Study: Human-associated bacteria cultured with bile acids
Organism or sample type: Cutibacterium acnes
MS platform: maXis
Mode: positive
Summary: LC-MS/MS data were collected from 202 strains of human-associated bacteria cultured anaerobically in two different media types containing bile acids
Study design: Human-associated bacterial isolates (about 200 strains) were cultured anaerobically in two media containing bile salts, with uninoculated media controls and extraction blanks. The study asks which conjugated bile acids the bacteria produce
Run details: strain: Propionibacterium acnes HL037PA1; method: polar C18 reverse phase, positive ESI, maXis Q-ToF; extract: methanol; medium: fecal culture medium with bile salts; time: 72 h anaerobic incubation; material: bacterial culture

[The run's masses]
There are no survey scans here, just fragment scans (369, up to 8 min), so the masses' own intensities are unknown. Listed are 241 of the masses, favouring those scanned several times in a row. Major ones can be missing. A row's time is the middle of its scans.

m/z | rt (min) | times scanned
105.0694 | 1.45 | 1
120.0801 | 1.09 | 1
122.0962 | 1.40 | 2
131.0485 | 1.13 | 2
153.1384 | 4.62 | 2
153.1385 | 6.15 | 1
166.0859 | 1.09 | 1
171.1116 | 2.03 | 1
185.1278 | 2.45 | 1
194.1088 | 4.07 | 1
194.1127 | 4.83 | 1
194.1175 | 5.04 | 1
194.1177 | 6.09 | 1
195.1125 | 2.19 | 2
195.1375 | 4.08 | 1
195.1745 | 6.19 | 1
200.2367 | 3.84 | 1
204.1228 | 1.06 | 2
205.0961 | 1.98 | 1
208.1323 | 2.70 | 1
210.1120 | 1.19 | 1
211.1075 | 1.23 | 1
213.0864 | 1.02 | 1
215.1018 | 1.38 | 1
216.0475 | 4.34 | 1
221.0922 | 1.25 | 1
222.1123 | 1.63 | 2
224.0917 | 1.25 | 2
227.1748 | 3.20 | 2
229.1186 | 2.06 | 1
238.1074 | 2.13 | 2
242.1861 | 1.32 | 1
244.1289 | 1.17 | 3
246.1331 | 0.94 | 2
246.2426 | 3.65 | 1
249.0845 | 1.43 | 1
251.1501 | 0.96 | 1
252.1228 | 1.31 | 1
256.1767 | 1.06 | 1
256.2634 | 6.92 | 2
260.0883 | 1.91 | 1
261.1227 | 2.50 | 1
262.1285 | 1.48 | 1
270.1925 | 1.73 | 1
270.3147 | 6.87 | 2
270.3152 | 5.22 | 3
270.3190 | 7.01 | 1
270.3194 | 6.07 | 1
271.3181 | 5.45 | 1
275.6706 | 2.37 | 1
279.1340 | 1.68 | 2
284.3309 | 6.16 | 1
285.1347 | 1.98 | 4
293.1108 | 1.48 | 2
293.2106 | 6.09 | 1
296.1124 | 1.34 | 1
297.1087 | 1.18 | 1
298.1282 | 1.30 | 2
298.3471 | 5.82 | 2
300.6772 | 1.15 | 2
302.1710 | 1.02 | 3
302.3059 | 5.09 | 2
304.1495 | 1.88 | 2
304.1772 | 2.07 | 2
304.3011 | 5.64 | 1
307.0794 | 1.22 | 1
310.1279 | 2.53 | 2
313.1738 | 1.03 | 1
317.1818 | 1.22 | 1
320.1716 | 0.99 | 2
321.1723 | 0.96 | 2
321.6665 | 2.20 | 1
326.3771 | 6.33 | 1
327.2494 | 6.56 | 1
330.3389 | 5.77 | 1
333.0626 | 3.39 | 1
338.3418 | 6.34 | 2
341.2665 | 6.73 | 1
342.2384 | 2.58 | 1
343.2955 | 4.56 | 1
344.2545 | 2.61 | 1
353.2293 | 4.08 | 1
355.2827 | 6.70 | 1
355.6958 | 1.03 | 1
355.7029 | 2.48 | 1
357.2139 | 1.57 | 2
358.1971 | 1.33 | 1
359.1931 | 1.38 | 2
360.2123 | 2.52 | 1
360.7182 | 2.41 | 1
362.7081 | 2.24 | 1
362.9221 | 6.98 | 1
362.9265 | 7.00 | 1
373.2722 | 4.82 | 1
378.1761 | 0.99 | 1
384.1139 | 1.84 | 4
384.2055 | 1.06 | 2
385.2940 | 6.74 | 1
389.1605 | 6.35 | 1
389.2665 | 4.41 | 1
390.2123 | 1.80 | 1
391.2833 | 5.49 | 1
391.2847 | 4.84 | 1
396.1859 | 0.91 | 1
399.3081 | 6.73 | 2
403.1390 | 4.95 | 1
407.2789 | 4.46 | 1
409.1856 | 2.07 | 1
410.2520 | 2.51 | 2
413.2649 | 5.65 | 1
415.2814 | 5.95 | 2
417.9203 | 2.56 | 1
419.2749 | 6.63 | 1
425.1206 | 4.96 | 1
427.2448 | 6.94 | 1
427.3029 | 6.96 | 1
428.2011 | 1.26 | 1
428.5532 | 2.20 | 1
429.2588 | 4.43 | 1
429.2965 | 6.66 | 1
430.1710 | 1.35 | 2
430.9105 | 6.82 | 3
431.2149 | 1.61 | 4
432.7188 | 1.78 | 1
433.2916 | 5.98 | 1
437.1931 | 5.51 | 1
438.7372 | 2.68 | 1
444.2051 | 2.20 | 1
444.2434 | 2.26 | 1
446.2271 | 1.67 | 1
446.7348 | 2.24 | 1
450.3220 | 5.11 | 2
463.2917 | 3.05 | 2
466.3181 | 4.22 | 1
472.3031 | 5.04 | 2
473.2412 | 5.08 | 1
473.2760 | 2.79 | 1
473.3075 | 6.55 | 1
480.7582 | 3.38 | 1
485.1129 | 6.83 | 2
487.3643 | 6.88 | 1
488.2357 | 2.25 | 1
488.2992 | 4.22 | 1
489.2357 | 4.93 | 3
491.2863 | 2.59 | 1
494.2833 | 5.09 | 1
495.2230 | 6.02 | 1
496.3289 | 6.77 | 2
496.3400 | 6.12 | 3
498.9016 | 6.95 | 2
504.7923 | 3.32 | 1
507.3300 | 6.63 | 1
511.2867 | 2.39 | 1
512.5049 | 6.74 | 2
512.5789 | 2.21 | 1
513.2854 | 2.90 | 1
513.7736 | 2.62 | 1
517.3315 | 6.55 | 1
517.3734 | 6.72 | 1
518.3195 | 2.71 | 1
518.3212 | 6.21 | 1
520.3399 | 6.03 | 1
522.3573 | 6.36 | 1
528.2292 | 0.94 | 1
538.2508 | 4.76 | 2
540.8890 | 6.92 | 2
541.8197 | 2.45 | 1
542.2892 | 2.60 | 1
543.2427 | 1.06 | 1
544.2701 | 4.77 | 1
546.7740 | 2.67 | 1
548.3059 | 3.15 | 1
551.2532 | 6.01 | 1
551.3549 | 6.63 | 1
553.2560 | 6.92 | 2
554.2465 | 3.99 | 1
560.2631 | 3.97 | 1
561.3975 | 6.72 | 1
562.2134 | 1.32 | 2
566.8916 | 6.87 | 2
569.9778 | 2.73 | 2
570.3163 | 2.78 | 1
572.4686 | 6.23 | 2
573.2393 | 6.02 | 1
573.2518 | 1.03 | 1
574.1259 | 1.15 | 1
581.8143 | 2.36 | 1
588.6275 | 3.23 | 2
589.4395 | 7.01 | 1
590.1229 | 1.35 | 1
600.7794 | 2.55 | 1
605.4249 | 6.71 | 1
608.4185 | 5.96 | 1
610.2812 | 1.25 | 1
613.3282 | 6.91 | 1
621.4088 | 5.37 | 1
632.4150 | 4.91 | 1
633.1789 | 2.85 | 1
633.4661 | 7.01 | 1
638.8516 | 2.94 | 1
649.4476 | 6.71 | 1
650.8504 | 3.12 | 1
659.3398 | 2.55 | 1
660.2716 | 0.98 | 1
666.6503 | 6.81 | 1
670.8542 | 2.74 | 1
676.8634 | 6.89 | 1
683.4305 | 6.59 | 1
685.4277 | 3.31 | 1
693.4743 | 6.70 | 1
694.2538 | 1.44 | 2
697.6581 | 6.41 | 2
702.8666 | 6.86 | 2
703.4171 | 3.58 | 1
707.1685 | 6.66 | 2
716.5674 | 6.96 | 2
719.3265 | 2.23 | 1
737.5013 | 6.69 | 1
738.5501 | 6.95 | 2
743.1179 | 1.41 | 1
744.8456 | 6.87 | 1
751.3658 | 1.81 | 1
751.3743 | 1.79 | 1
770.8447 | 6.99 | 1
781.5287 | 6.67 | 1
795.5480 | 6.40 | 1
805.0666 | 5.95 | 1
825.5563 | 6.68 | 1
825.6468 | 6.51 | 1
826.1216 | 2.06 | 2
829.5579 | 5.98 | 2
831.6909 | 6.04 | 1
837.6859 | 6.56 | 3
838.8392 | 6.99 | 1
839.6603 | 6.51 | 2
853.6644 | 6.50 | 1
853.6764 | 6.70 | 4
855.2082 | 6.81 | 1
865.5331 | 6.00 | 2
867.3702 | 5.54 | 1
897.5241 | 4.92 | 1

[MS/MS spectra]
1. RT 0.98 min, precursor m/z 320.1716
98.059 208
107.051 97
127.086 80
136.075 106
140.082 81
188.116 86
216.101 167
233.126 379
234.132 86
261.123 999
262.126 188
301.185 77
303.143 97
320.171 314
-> [M+H]+ of C15H21N5O3; a weak lead is N=C(N)NCCCC1NC(=O)C(Cc2ccc(O)cc2)NC1=O or something close to it. Confidence 0.63.
Fragment ions: 98.059 = C5H8NO+; 127.086 = C6H11N2O+; 136.075 = C8H10NO+; 216.101 = C13H14NO2+; 233.126 = C13H17N2O2+; 261.123 = C14H17N2O3+; 303.143 = C15H19N4O3+; 320.171 = precursor

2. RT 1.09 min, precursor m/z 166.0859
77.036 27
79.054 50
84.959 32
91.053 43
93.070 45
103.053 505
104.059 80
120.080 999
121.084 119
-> [M+H]+ of Phenylalanine (C9H11NO2); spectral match. NC(Cc1ccccc1)C(=O)O.
Fragment ions: 79.054 = C6H7+ (piece *c1ccccc1); 93.070 = C7H9+ (piece *Cc1ccccc1); 103.053 = C8H7+; 120.080 = C8H10N+ phenylalanine immonium

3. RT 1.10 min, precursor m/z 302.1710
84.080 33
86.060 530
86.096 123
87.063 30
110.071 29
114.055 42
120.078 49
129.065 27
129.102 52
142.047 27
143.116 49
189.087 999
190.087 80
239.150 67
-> Likely formula C13H23N3O5 ([M+H]+, ion C13H24N3O5+). Confidence 0.95. Likely class: Carboxylic acids and derivatives.
Fragment ions: 86.060 = C4H8NO+; 86.096 = C5H12N+; 114.055 = C5H8NO2+; 129.102 = C6H13N2O+; 143.116 = C7H15N2O+; 189.087 = C7H13N2O4+
Structure candidates for C13H23N3O5 [M+H]+, most likely first: CC(C)CC(N)C(=O)N1CC(O)CC1C(=O)NCC(=O)O (in silico) 0.09; CCC(C)C(N)C(=O)N1CC(O)CC1C(=O)NCC(=O)O (in silico) 0.06; other 0.85

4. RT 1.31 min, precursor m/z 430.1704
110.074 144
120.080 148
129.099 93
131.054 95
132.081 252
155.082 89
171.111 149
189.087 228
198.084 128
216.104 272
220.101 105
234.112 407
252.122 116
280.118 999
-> Likely formula C19H27NO10 ([M+H]+, ion C19H28NO10+). This scan alone may not settle the call. Confidence 0.91.
Fragment ions: 120.080 = C8H10N+; 234.112 = C13H16NO3+; 252.122 = C13H18NO4+; 280.118 = C14H18NO5+

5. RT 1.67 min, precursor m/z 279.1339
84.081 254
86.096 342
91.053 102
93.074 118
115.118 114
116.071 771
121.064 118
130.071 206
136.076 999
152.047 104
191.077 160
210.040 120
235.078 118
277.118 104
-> [M+H]+ of C14H18N2O4; probably tyrosyl-proline, NC(Cc1ccc(O)cc1)C(=O)N1CCCC1C(=O)O or a near isomer. Confidence 0.70.
Fragment ions: 84.081 = C5H10N+; 86.096 = C5H12N+; 116.071 = C5H10NO2+; 121.064 = C8H9O+; 136.076 = C8H10NO+
Structure candidates for C14H18N2O4 [M+H]+, most likely first: tyrosyl-proline, NC(Cc1ccc(O)cc1)C(=O)N1CCCC1C(=O)O 0.47; other 0.53

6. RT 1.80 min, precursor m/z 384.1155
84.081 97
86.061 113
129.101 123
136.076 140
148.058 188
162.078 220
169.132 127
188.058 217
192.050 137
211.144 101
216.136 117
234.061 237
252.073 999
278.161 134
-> [M+H]+ of C14H17N5O8, probably S-N6-succinyladenosine, O=C(O)CC(Nc1ncnc2c1ncn2C1OC(CO)C(O)C1O)C(=O)O. Confidence 0.82.
Fragment ions: 84.081 = C5H10N+; 129.101 = C6H13N2O+; 136.076 = C8H10NO+; 162.078 = C9H10N2O+•; 188.058 = C10H8N2O2+•; 216.136 = C12H16N4+•; 234.061 = C9H8N5O3+; 252.073 = C11H12N2O5+•
Structure candidates for C14H17N5O8 [M+H]+, most likely first: S-N6-succinyladenosine, O=C(O)CC(Nc1ncnc2c1ncn2C1OC(CO)C(O)C1O)C(=O)O 0.82; other 0.18

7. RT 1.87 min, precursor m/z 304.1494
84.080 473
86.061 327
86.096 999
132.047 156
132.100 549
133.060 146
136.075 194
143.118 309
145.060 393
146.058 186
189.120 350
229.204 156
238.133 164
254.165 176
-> Likely formula C12H21N3O6 ([M+H]+, ion C12H22N3O6+). This scan alone may not settle the call. Confidence 0.90.
Fragment ions: 84.080 = C5H10N+; 86.096 = C5H12N+; 132.100 = C6H14NO2+; 133.060 = C4H9N2O3+; 136.075 = C8H10NO+; 143.118 = C7H15N2O+; 145.060 = C5H9N2O3+
Structure candidates for C12H21N3O6 [M+H]+, most likely first: Asp-Gly-Leu, CC(C)CC(NC(=O)CNC(=O)C(N)CC(=O)O)C(=O)O 0.07; Asp-Gly-Ile, CCC(C)C(NC(=O)CNC(=O)C(N)CC(=O)O)C(=O)O 0.03; Gly-Asp-Ile, CCC(C)C(NC(=O)C(CC(=O)O)NC(=O)CN)C(=O)O 0.03; other 0.87

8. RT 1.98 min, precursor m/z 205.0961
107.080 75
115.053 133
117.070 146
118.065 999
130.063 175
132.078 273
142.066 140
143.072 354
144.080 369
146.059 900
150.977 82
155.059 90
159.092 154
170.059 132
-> Tentative: Tryptophan (C11H12N2O2, [M+H]+), C(N)(Cc1c[nH]c2ccccc12)C(=O)O, or a close isomer.
Fragment ions: 115.053 = C9H7+; 118.065 = C8H8N+; 143.072 = C10H9N+•; 144.080 = C10H10N+; 146.059 = C9H8NO+; 159.092 = C10H11N2+; 170.059 = C11H8NO+

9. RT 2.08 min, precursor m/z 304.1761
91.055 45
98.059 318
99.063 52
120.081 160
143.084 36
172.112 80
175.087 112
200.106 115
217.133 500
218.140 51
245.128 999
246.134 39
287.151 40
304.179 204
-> [M+H]+ of C15H21N5O2; probably N=C(N)NCCCC1NC(=O)C(Cc2ccccc2)NC1=O or a near isomer. Confidence 0.73. Likely class: Carboxylic acids and derivatives.
Fragment ions: 98.059 = C5H8NO+; 200.106 = C13H14NO+; 217.133 = C13H17N2O+; 245.128 = C14H17N2O2+

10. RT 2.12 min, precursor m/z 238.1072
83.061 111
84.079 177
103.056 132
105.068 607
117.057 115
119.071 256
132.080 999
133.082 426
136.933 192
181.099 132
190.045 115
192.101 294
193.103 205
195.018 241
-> Likely formula C12H15NO4 ([M+H]+, ion C12H16NO4+). Some main peaks are unassigned, so the spectrum may be mixed.

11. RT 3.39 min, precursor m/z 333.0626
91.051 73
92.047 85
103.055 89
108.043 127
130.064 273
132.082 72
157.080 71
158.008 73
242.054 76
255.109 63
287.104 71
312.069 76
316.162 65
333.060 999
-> [M+Na]+ of C12H14N4O4S; probably Sulfadimethoxine, COc1cc(NS(=O)(=O)c2ccc(N)cc2)nc(OC)n1 or a near isomer. Another ion of the same compound would help confirm this. Confidence 0.76.
Fragment ions: 92.047 = C4H7NNa+; 108.043 = C4H4N4+•; 130.064 = C9H8N+; 333.060 = precursor

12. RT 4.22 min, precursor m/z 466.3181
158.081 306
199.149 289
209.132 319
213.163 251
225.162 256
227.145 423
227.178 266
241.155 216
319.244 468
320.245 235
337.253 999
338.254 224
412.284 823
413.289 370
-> Tentative: glycocholic acid (C26H43NO6, [M+H]+), CC(CCC(=O)NCC(=O)O)C1CCC2C3C(O)CC4CC(O)CCC4(C)C3CC(O)C12C, or a close isomer.
Fragment ions: 209.132 = C16H17+; 213.163 = C16H21+; 225.162 = C17H21+; 227.178 = C17H23+; 319.244 = C17H35O5+; 337.253 = C24H33O+; 412.284 = C26H38NO3+

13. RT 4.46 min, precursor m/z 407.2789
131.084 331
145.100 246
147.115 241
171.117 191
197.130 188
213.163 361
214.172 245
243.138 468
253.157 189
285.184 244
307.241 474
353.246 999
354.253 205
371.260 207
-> [M+H]+ of C24H38O5, probably 3-alpha-7-beta-12-keto, CC(CCC(=O)O)C1CCC2C3C(O)CC4CC(O)CCC4(C)C3CC(=O)C12C.

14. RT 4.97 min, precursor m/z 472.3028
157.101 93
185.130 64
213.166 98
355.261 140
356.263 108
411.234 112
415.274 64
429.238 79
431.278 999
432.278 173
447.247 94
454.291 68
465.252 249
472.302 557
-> [M+Na]+ of C26H43NO5; a weak lead is glycodeoxycholic acid, CC(CCC(=O)NCC(=O)O)C1CCC2C3CCC4CC(O)CCC4(C)C3CC(O)C12C or something close to it. This scan alone may not settle the call. Confidence 0.52.
Fragment ions: 157.101 = C12H13+; 185.130 = C14H17+; 355.261 = C24H35O2+; 431.278 = C26H39O5+; 454.291 = C26H41NNaO4+; 472.302 = precursor
Structure candidates for C26H43NO5 [M+Na]+, most likely first: glycodeoxycholic acid, CC(CCC(=O)NCC(=O)O)C1CCC2C3CCC4CC(O)CCC4(C)C3CC(O)C12C 0.23; CC(CCC(=O)O)C1CCC2C3CCC4CC(OC(=O)CN)CCC4(C)C3CC(O)C12C 0.05; other 0.72

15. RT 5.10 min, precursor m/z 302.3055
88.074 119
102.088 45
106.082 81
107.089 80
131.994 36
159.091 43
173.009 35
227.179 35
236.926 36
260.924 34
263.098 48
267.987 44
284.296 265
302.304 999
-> Likely formula C18H39NO2 ([M+H]+, ion C18H40NO2+).

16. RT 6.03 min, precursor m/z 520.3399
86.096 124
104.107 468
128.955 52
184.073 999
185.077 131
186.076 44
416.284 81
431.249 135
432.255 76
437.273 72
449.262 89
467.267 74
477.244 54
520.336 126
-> Fragments are those of a lysophosphatidylcholine. Mass fits LPC 18:2, C26H50NO7P, as [M+H]+.
Fragment ions: 86.096 = C5H12N+; 104.107 = C5H14NO+; 184.073 = C5H15NO4P+; 449.262 = C22H42O7P+; 520.336 = precursor

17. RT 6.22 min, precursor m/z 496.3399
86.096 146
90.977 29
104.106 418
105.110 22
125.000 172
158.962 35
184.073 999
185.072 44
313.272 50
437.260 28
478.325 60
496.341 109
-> Lipid LPC 16:0 (C24H50NO7P, [M+H]+), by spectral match.
Fragment ions: 86.096 = C5H12N+; 104.106 = C5H14NO+; 125.000 = C2H6O4P+; 184.073 = C5H15NO4P+; 313.272 = C19H37O3+; 478.325 = C24H49NO6P+; 496.341 = precursor

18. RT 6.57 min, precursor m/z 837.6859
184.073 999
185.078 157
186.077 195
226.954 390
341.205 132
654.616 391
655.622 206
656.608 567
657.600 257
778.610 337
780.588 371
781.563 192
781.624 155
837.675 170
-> Likely formula C49H93N2O6P ([M+H]+, ion C49H94N2O6P+). Confidence 0.76. Likely class: Sphingolipids.
Fragment ions: 184.073 = C5H15NO4P+; 654.616 = C44H80NO2+; 778.610 = C46H85NO6P+; 837.675 = precursor

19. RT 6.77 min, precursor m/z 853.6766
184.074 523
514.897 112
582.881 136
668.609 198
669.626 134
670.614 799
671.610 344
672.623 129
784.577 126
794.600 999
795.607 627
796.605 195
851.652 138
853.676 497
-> Likely formula C47H95N2O7P ([M+Na]+, ion C47H95N2NaO7P+). Confidence 0.76.
Fragment ions: 794.600 = C44H86NNaO7P+; 853.676 = precursor

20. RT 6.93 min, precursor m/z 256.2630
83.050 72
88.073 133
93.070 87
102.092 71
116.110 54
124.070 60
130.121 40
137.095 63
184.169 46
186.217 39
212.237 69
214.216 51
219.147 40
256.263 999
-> Likely formula C16H33NO ([M+H]+, ion C16H34NO+). This scan alone may not settle the call. Confidence 0.83.
Fragment ions: 83.050 = C5H7O+; 93.070 = C7H9+; 102.092 = C5H12NO+; 130.121 = C7H16NO+; 184.169 = C11H22NO+; 212.237 = C14H30N+; 214.216 = C13H28NO+; 256.263 = precursor

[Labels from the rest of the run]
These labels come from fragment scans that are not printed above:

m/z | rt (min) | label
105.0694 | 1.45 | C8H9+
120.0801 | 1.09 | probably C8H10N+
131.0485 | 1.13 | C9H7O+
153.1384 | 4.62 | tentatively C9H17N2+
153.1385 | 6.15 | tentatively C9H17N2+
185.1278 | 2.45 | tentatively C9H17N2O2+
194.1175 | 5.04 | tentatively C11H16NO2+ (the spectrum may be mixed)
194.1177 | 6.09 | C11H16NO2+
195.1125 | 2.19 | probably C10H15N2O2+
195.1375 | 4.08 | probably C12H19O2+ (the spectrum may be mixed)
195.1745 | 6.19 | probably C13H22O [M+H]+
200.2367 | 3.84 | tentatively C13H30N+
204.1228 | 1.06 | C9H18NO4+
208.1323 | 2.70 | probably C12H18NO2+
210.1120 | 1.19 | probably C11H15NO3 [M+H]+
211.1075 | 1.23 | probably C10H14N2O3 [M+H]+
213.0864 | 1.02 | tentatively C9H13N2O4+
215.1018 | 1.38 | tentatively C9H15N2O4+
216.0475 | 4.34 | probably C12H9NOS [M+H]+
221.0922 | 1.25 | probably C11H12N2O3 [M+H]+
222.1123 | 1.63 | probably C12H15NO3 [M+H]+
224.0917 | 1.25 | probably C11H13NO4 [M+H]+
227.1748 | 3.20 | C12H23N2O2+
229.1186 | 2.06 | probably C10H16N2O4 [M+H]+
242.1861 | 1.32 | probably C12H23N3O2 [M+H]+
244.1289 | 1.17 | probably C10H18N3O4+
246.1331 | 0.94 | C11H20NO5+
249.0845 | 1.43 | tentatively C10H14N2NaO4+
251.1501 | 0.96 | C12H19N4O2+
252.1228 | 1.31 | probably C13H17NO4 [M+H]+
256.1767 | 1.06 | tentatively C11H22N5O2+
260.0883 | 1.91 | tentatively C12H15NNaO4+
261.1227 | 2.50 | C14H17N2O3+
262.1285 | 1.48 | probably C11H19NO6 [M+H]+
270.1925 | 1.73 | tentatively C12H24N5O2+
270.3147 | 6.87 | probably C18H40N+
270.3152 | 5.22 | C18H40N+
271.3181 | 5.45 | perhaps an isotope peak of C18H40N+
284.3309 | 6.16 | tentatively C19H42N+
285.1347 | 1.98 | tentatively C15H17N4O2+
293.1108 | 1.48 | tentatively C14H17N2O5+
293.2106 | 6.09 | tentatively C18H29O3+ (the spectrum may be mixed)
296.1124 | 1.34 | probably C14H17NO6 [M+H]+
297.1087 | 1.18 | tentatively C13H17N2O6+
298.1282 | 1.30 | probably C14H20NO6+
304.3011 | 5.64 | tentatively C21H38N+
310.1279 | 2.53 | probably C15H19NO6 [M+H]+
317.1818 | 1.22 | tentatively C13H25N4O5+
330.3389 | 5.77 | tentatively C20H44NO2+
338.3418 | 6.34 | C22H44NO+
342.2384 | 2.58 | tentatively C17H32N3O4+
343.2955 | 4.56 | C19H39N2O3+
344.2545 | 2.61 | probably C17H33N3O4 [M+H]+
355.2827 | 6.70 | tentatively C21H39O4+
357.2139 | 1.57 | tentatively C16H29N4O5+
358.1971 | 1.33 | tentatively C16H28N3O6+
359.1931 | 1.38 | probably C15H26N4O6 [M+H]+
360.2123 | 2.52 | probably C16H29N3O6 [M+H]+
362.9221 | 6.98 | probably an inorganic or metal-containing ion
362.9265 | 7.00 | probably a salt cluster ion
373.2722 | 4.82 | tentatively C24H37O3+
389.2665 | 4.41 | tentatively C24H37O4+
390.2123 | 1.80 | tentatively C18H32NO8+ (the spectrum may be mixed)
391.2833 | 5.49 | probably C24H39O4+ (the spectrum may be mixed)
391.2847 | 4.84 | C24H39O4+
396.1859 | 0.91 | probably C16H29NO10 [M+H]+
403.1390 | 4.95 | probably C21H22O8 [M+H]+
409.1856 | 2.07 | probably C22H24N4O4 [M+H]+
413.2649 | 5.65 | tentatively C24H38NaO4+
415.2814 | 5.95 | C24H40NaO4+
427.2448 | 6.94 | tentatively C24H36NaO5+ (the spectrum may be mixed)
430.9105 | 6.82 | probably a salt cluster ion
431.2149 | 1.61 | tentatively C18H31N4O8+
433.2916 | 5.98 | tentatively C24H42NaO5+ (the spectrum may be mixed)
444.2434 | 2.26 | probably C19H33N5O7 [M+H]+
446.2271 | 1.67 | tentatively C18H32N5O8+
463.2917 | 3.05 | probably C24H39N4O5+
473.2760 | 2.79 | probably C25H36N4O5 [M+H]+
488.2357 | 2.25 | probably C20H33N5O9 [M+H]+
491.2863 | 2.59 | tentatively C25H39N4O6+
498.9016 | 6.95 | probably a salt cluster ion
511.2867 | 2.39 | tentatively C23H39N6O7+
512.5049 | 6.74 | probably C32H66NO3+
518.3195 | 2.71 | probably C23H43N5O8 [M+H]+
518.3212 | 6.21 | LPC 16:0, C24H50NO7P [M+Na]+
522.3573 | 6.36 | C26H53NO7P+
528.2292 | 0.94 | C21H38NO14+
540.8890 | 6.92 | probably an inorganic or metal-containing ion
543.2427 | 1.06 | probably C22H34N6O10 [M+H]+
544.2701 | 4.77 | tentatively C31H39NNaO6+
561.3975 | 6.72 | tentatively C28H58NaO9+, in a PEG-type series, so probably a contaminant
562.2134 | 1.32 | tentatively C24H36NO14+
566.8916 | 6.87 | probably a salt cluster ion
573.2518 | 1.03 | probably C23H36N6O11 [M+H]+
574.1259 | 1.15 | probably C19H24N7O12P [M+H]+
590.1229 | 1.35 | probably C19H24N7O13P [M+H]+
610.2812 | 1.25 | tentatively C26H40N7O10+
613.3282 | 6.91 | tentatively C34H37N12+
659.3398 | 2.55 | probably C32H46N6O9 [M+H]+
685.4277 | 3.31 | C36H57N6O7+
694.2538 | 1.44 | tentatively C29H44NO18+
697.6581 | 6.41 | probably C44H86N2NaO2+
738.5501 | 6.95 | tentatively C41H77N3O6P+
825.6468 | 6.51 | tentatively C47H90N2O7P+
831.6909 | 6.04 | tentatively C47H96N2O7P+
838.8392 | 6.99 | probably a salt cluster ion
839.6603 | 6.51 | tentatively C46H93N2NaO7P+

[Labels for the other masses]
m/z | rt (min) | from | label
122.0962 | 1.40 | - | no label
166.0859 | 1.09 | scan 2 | putatively Phenylalanine, C9H11NO2 [M+H]+
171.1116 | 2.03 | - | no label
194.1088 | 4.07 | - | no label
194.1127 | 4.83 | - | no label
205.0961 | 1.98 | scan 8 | tentatively Tryptophan or an isomer, C11H12N2O2 [M+H]+
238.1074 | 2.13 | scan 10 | probably C12H15NO4 [M+H]+ (the spectrum may be mixed)
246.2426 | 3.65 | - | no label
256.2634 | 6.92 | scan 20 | probably C16H33NO [M+H]+
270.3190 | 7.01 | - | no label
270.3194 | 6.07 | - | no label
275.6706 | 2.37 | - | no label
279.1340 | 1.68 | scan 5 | likely tyrosyl-proline or an isomer, C14H18N2O4 [M+H]+
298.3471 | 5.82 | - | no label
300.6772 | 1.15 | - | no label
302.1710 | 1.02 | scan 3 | probably C13H23N3O5 [M+H]+
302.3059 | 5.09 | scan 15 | probably C18H39NO2 [M+H]+
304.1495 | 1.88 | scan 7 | probably C12H21N3O6 [M+H]+
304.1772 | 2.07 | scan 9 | likely N=C(N)NCCCC1NC(=O)C(Cc2ccccc2)NC1=O or an isomer, C15H21N5O2 [M+H]+
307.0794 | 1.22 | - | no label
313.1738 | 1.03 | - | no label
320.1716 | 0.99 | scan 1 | tentatively N=C(N)NCCCC1NC(=O)C(Cc2ccc(O)cc2)NC1=O or an isomer, C15H21N5O3 [M+H]+
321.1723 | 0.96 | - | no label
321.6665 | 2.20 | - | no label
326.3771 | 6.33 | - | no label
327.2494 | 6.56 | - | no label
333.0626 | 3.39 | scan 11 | likely Sulfadimethoxine or an isomer, C12H14N4O4S [M+Na]+, often an added standard
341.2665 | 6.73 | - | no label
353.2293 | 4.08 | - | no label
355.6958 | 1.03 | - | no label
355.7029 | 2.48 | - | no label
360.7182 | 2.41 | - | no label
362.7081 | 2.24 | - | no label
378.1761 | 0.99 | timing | probably [M+H-H2O]+ of the molecule that gives 396.1859 (C16H29NO10)
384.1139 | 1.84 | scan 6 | likely S-N6-succinyladenosine, C14H17N5O8 [M+H]+
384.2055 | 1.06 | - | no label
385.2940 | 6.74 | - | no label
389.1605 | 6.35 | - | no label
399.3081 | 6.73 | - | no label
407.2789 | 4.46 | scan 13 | likely 3-alpha-7-beta-12-keto, C24H38O5 [M+H]+
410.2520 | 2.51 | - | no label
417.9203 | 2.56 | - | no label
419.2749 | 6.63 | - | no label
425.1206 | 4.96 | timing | probably [M+Na]+ of the molecule that gives 403.1390 (C21H22O8)
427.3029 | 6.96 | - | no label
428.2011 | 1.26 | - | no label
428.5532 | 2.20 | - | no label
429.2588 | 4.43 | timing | probably [M+Na]+ of the molecule that gives 407.2789 (likely 3-alpha-7-beta-12-keto)
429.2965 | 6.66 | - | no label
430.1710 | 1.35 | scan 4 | probably C19H27NO10 [M+H]+
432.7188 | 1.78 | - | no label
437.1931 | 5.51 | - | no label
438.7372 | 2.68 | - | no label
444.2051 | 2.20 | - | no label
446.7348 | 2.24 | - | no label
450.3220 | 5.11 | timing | probably [M+H]+ of the molecule that gives 472.3031 (tentatively glycodeoxycholic acid or an isomer)
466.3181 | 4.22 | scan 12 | tentatively glycocholic acid or an isomer, C26H43NO6 [M+H]+
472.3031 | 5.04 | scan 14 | tentatively glycodeoxycholic acid or an isomer, C26H43NO5 [M+Na]+
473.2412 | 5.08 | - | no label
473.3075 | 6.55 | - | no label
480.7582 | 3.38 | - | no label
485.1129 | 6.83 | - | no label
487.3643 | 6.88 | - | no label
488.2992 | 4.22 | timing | probably [M+Na]+ of the molecule that gives 466.3181 (tentatively glycocholic acid or an isomer)
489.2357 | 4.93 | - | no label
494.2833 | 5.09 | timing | probably [M+2Na-H]+ of the molecule that gives 472.3031 (tentatively glycodeoxycholic acid or an isomer)
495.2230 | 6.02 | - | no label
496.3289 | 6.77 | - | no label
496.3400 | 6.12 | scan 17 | putatively LPC 16:0, C24H50NO7P [M+H]+
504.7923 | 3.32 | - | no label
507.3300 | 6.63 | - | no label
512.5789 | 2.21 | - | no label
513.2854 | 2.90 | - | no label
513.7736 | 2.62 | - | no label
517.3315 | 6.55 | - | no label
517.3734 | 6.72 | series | likely an ethoxylated polymer, in a series with steps of C2H4O
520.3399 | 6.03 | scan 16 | LPC 18:2, C26H50NO7P [M+H]+
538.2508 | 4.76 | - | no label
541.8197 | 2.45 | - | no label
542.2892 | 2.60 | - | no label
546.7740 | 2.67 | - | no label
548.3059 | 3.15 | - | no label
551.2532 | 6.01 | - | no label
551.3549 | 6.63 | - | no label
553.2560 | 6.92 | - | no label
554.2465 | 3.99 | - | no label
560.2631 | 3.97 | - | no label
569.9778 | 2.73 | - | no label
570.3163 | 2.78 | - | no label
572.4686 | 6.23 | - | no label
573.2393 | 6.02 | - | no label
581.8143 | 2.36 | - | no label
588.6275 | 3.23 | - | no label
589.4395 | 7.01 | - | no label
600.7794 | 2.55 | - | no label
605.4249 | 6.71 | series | likely an ethoxylated polymer, in a series with steps of C2H4O
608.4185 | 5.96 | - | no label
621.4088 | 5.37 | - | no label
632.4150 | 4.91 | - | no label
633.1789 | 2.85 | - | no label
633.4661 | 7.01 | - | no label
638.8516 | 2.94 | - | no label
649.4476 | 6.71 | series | likely an ethoxylated polymer, in a series with steps of C2H4O
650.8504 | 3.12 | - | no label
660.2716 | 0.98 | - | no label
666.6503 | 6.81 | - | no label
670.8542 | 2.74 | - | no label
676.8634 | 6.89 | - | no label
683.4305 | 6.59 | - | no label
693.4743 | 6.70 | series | likely an ethoxylated polymer, in a series with steps of C2H4O
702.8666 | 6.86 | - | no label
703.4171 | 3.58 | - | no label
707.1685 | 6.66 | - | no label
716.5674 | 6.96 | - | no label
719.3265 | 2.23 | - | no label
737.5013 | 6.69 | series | likely an ethoxylated polymer, in a series with steps of C2H4O
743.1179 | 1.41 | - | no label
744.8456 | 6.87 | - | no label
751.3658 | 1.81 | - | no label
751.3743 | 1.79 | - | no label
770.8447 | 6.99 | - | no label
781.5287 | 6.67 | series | likely an ethoxylated polymer, in a series with steps of C2H4O
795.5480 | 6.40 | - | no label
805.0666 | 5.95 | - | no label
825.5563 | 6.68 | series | likely an ethoxylated polymer, in a series with steps of C2H4O
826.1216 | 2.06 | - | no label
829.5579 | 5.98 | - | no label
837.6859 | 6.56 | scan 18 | probably C49H93N2O6P [M+H]+
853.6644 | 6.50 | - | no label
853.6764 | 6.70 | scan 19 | probably C47H95N2O7P [M+Na]+
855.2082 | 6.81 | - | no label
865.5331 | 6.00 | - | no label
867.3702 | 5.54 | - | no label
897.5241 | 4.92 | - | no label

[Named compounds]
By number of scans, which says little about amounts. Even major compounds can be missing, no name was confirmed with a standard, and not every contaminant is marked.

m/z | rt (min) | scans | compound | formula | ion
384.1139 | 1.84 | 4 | likely S-N6-succinyladenosine | C14H17N5O8 | [M+H]+
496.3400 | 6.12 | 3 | putatively LPC 16:0 | C24H50NO7P | [M+H]+
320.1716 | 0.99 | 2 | tentatively N=C(N)NCCCC1NC(=O)C(Cc2ccc(O)cc2)NC1=O or an isomer | C15H21N5O3 | [M+H]+
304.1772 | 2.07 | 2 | likely N=C(N)NCCCC1NC(=O)C(Cc2ccccc2)NC1=O or an isomer | C15H21N5O2 | [M+H]+
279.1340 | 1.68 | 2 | likely tyrosyl-proline or an isomer | C14H18N2O4 | [M+H]+
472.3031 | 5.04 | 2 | tentatively glycodeoxycholic acid or an isomer | C26H43NO5 | [M+Na]+
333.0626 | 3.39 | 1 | likely Sulfadimethoxine or an isomer, often an added standard | C12H14N4O4S | [M+Na]+
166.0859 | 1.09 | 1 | putatively Phenylalanine | C9H11NO2 | [M+H]+
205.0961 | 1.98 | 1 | tentatively Tryptophan or an isomer | C11H12N2O2 | [M+H]+
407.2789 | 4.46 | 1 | likely 3-alpha-7-beta-12-keto | C24H38O5 | [M+H]+
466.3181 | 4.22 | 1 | tentatively glycocholic acid or an isomer | C26H43NO6 | [M+H]+
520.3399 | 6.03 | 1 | LPC 18:2 | C26H50NO7P | [M+H]+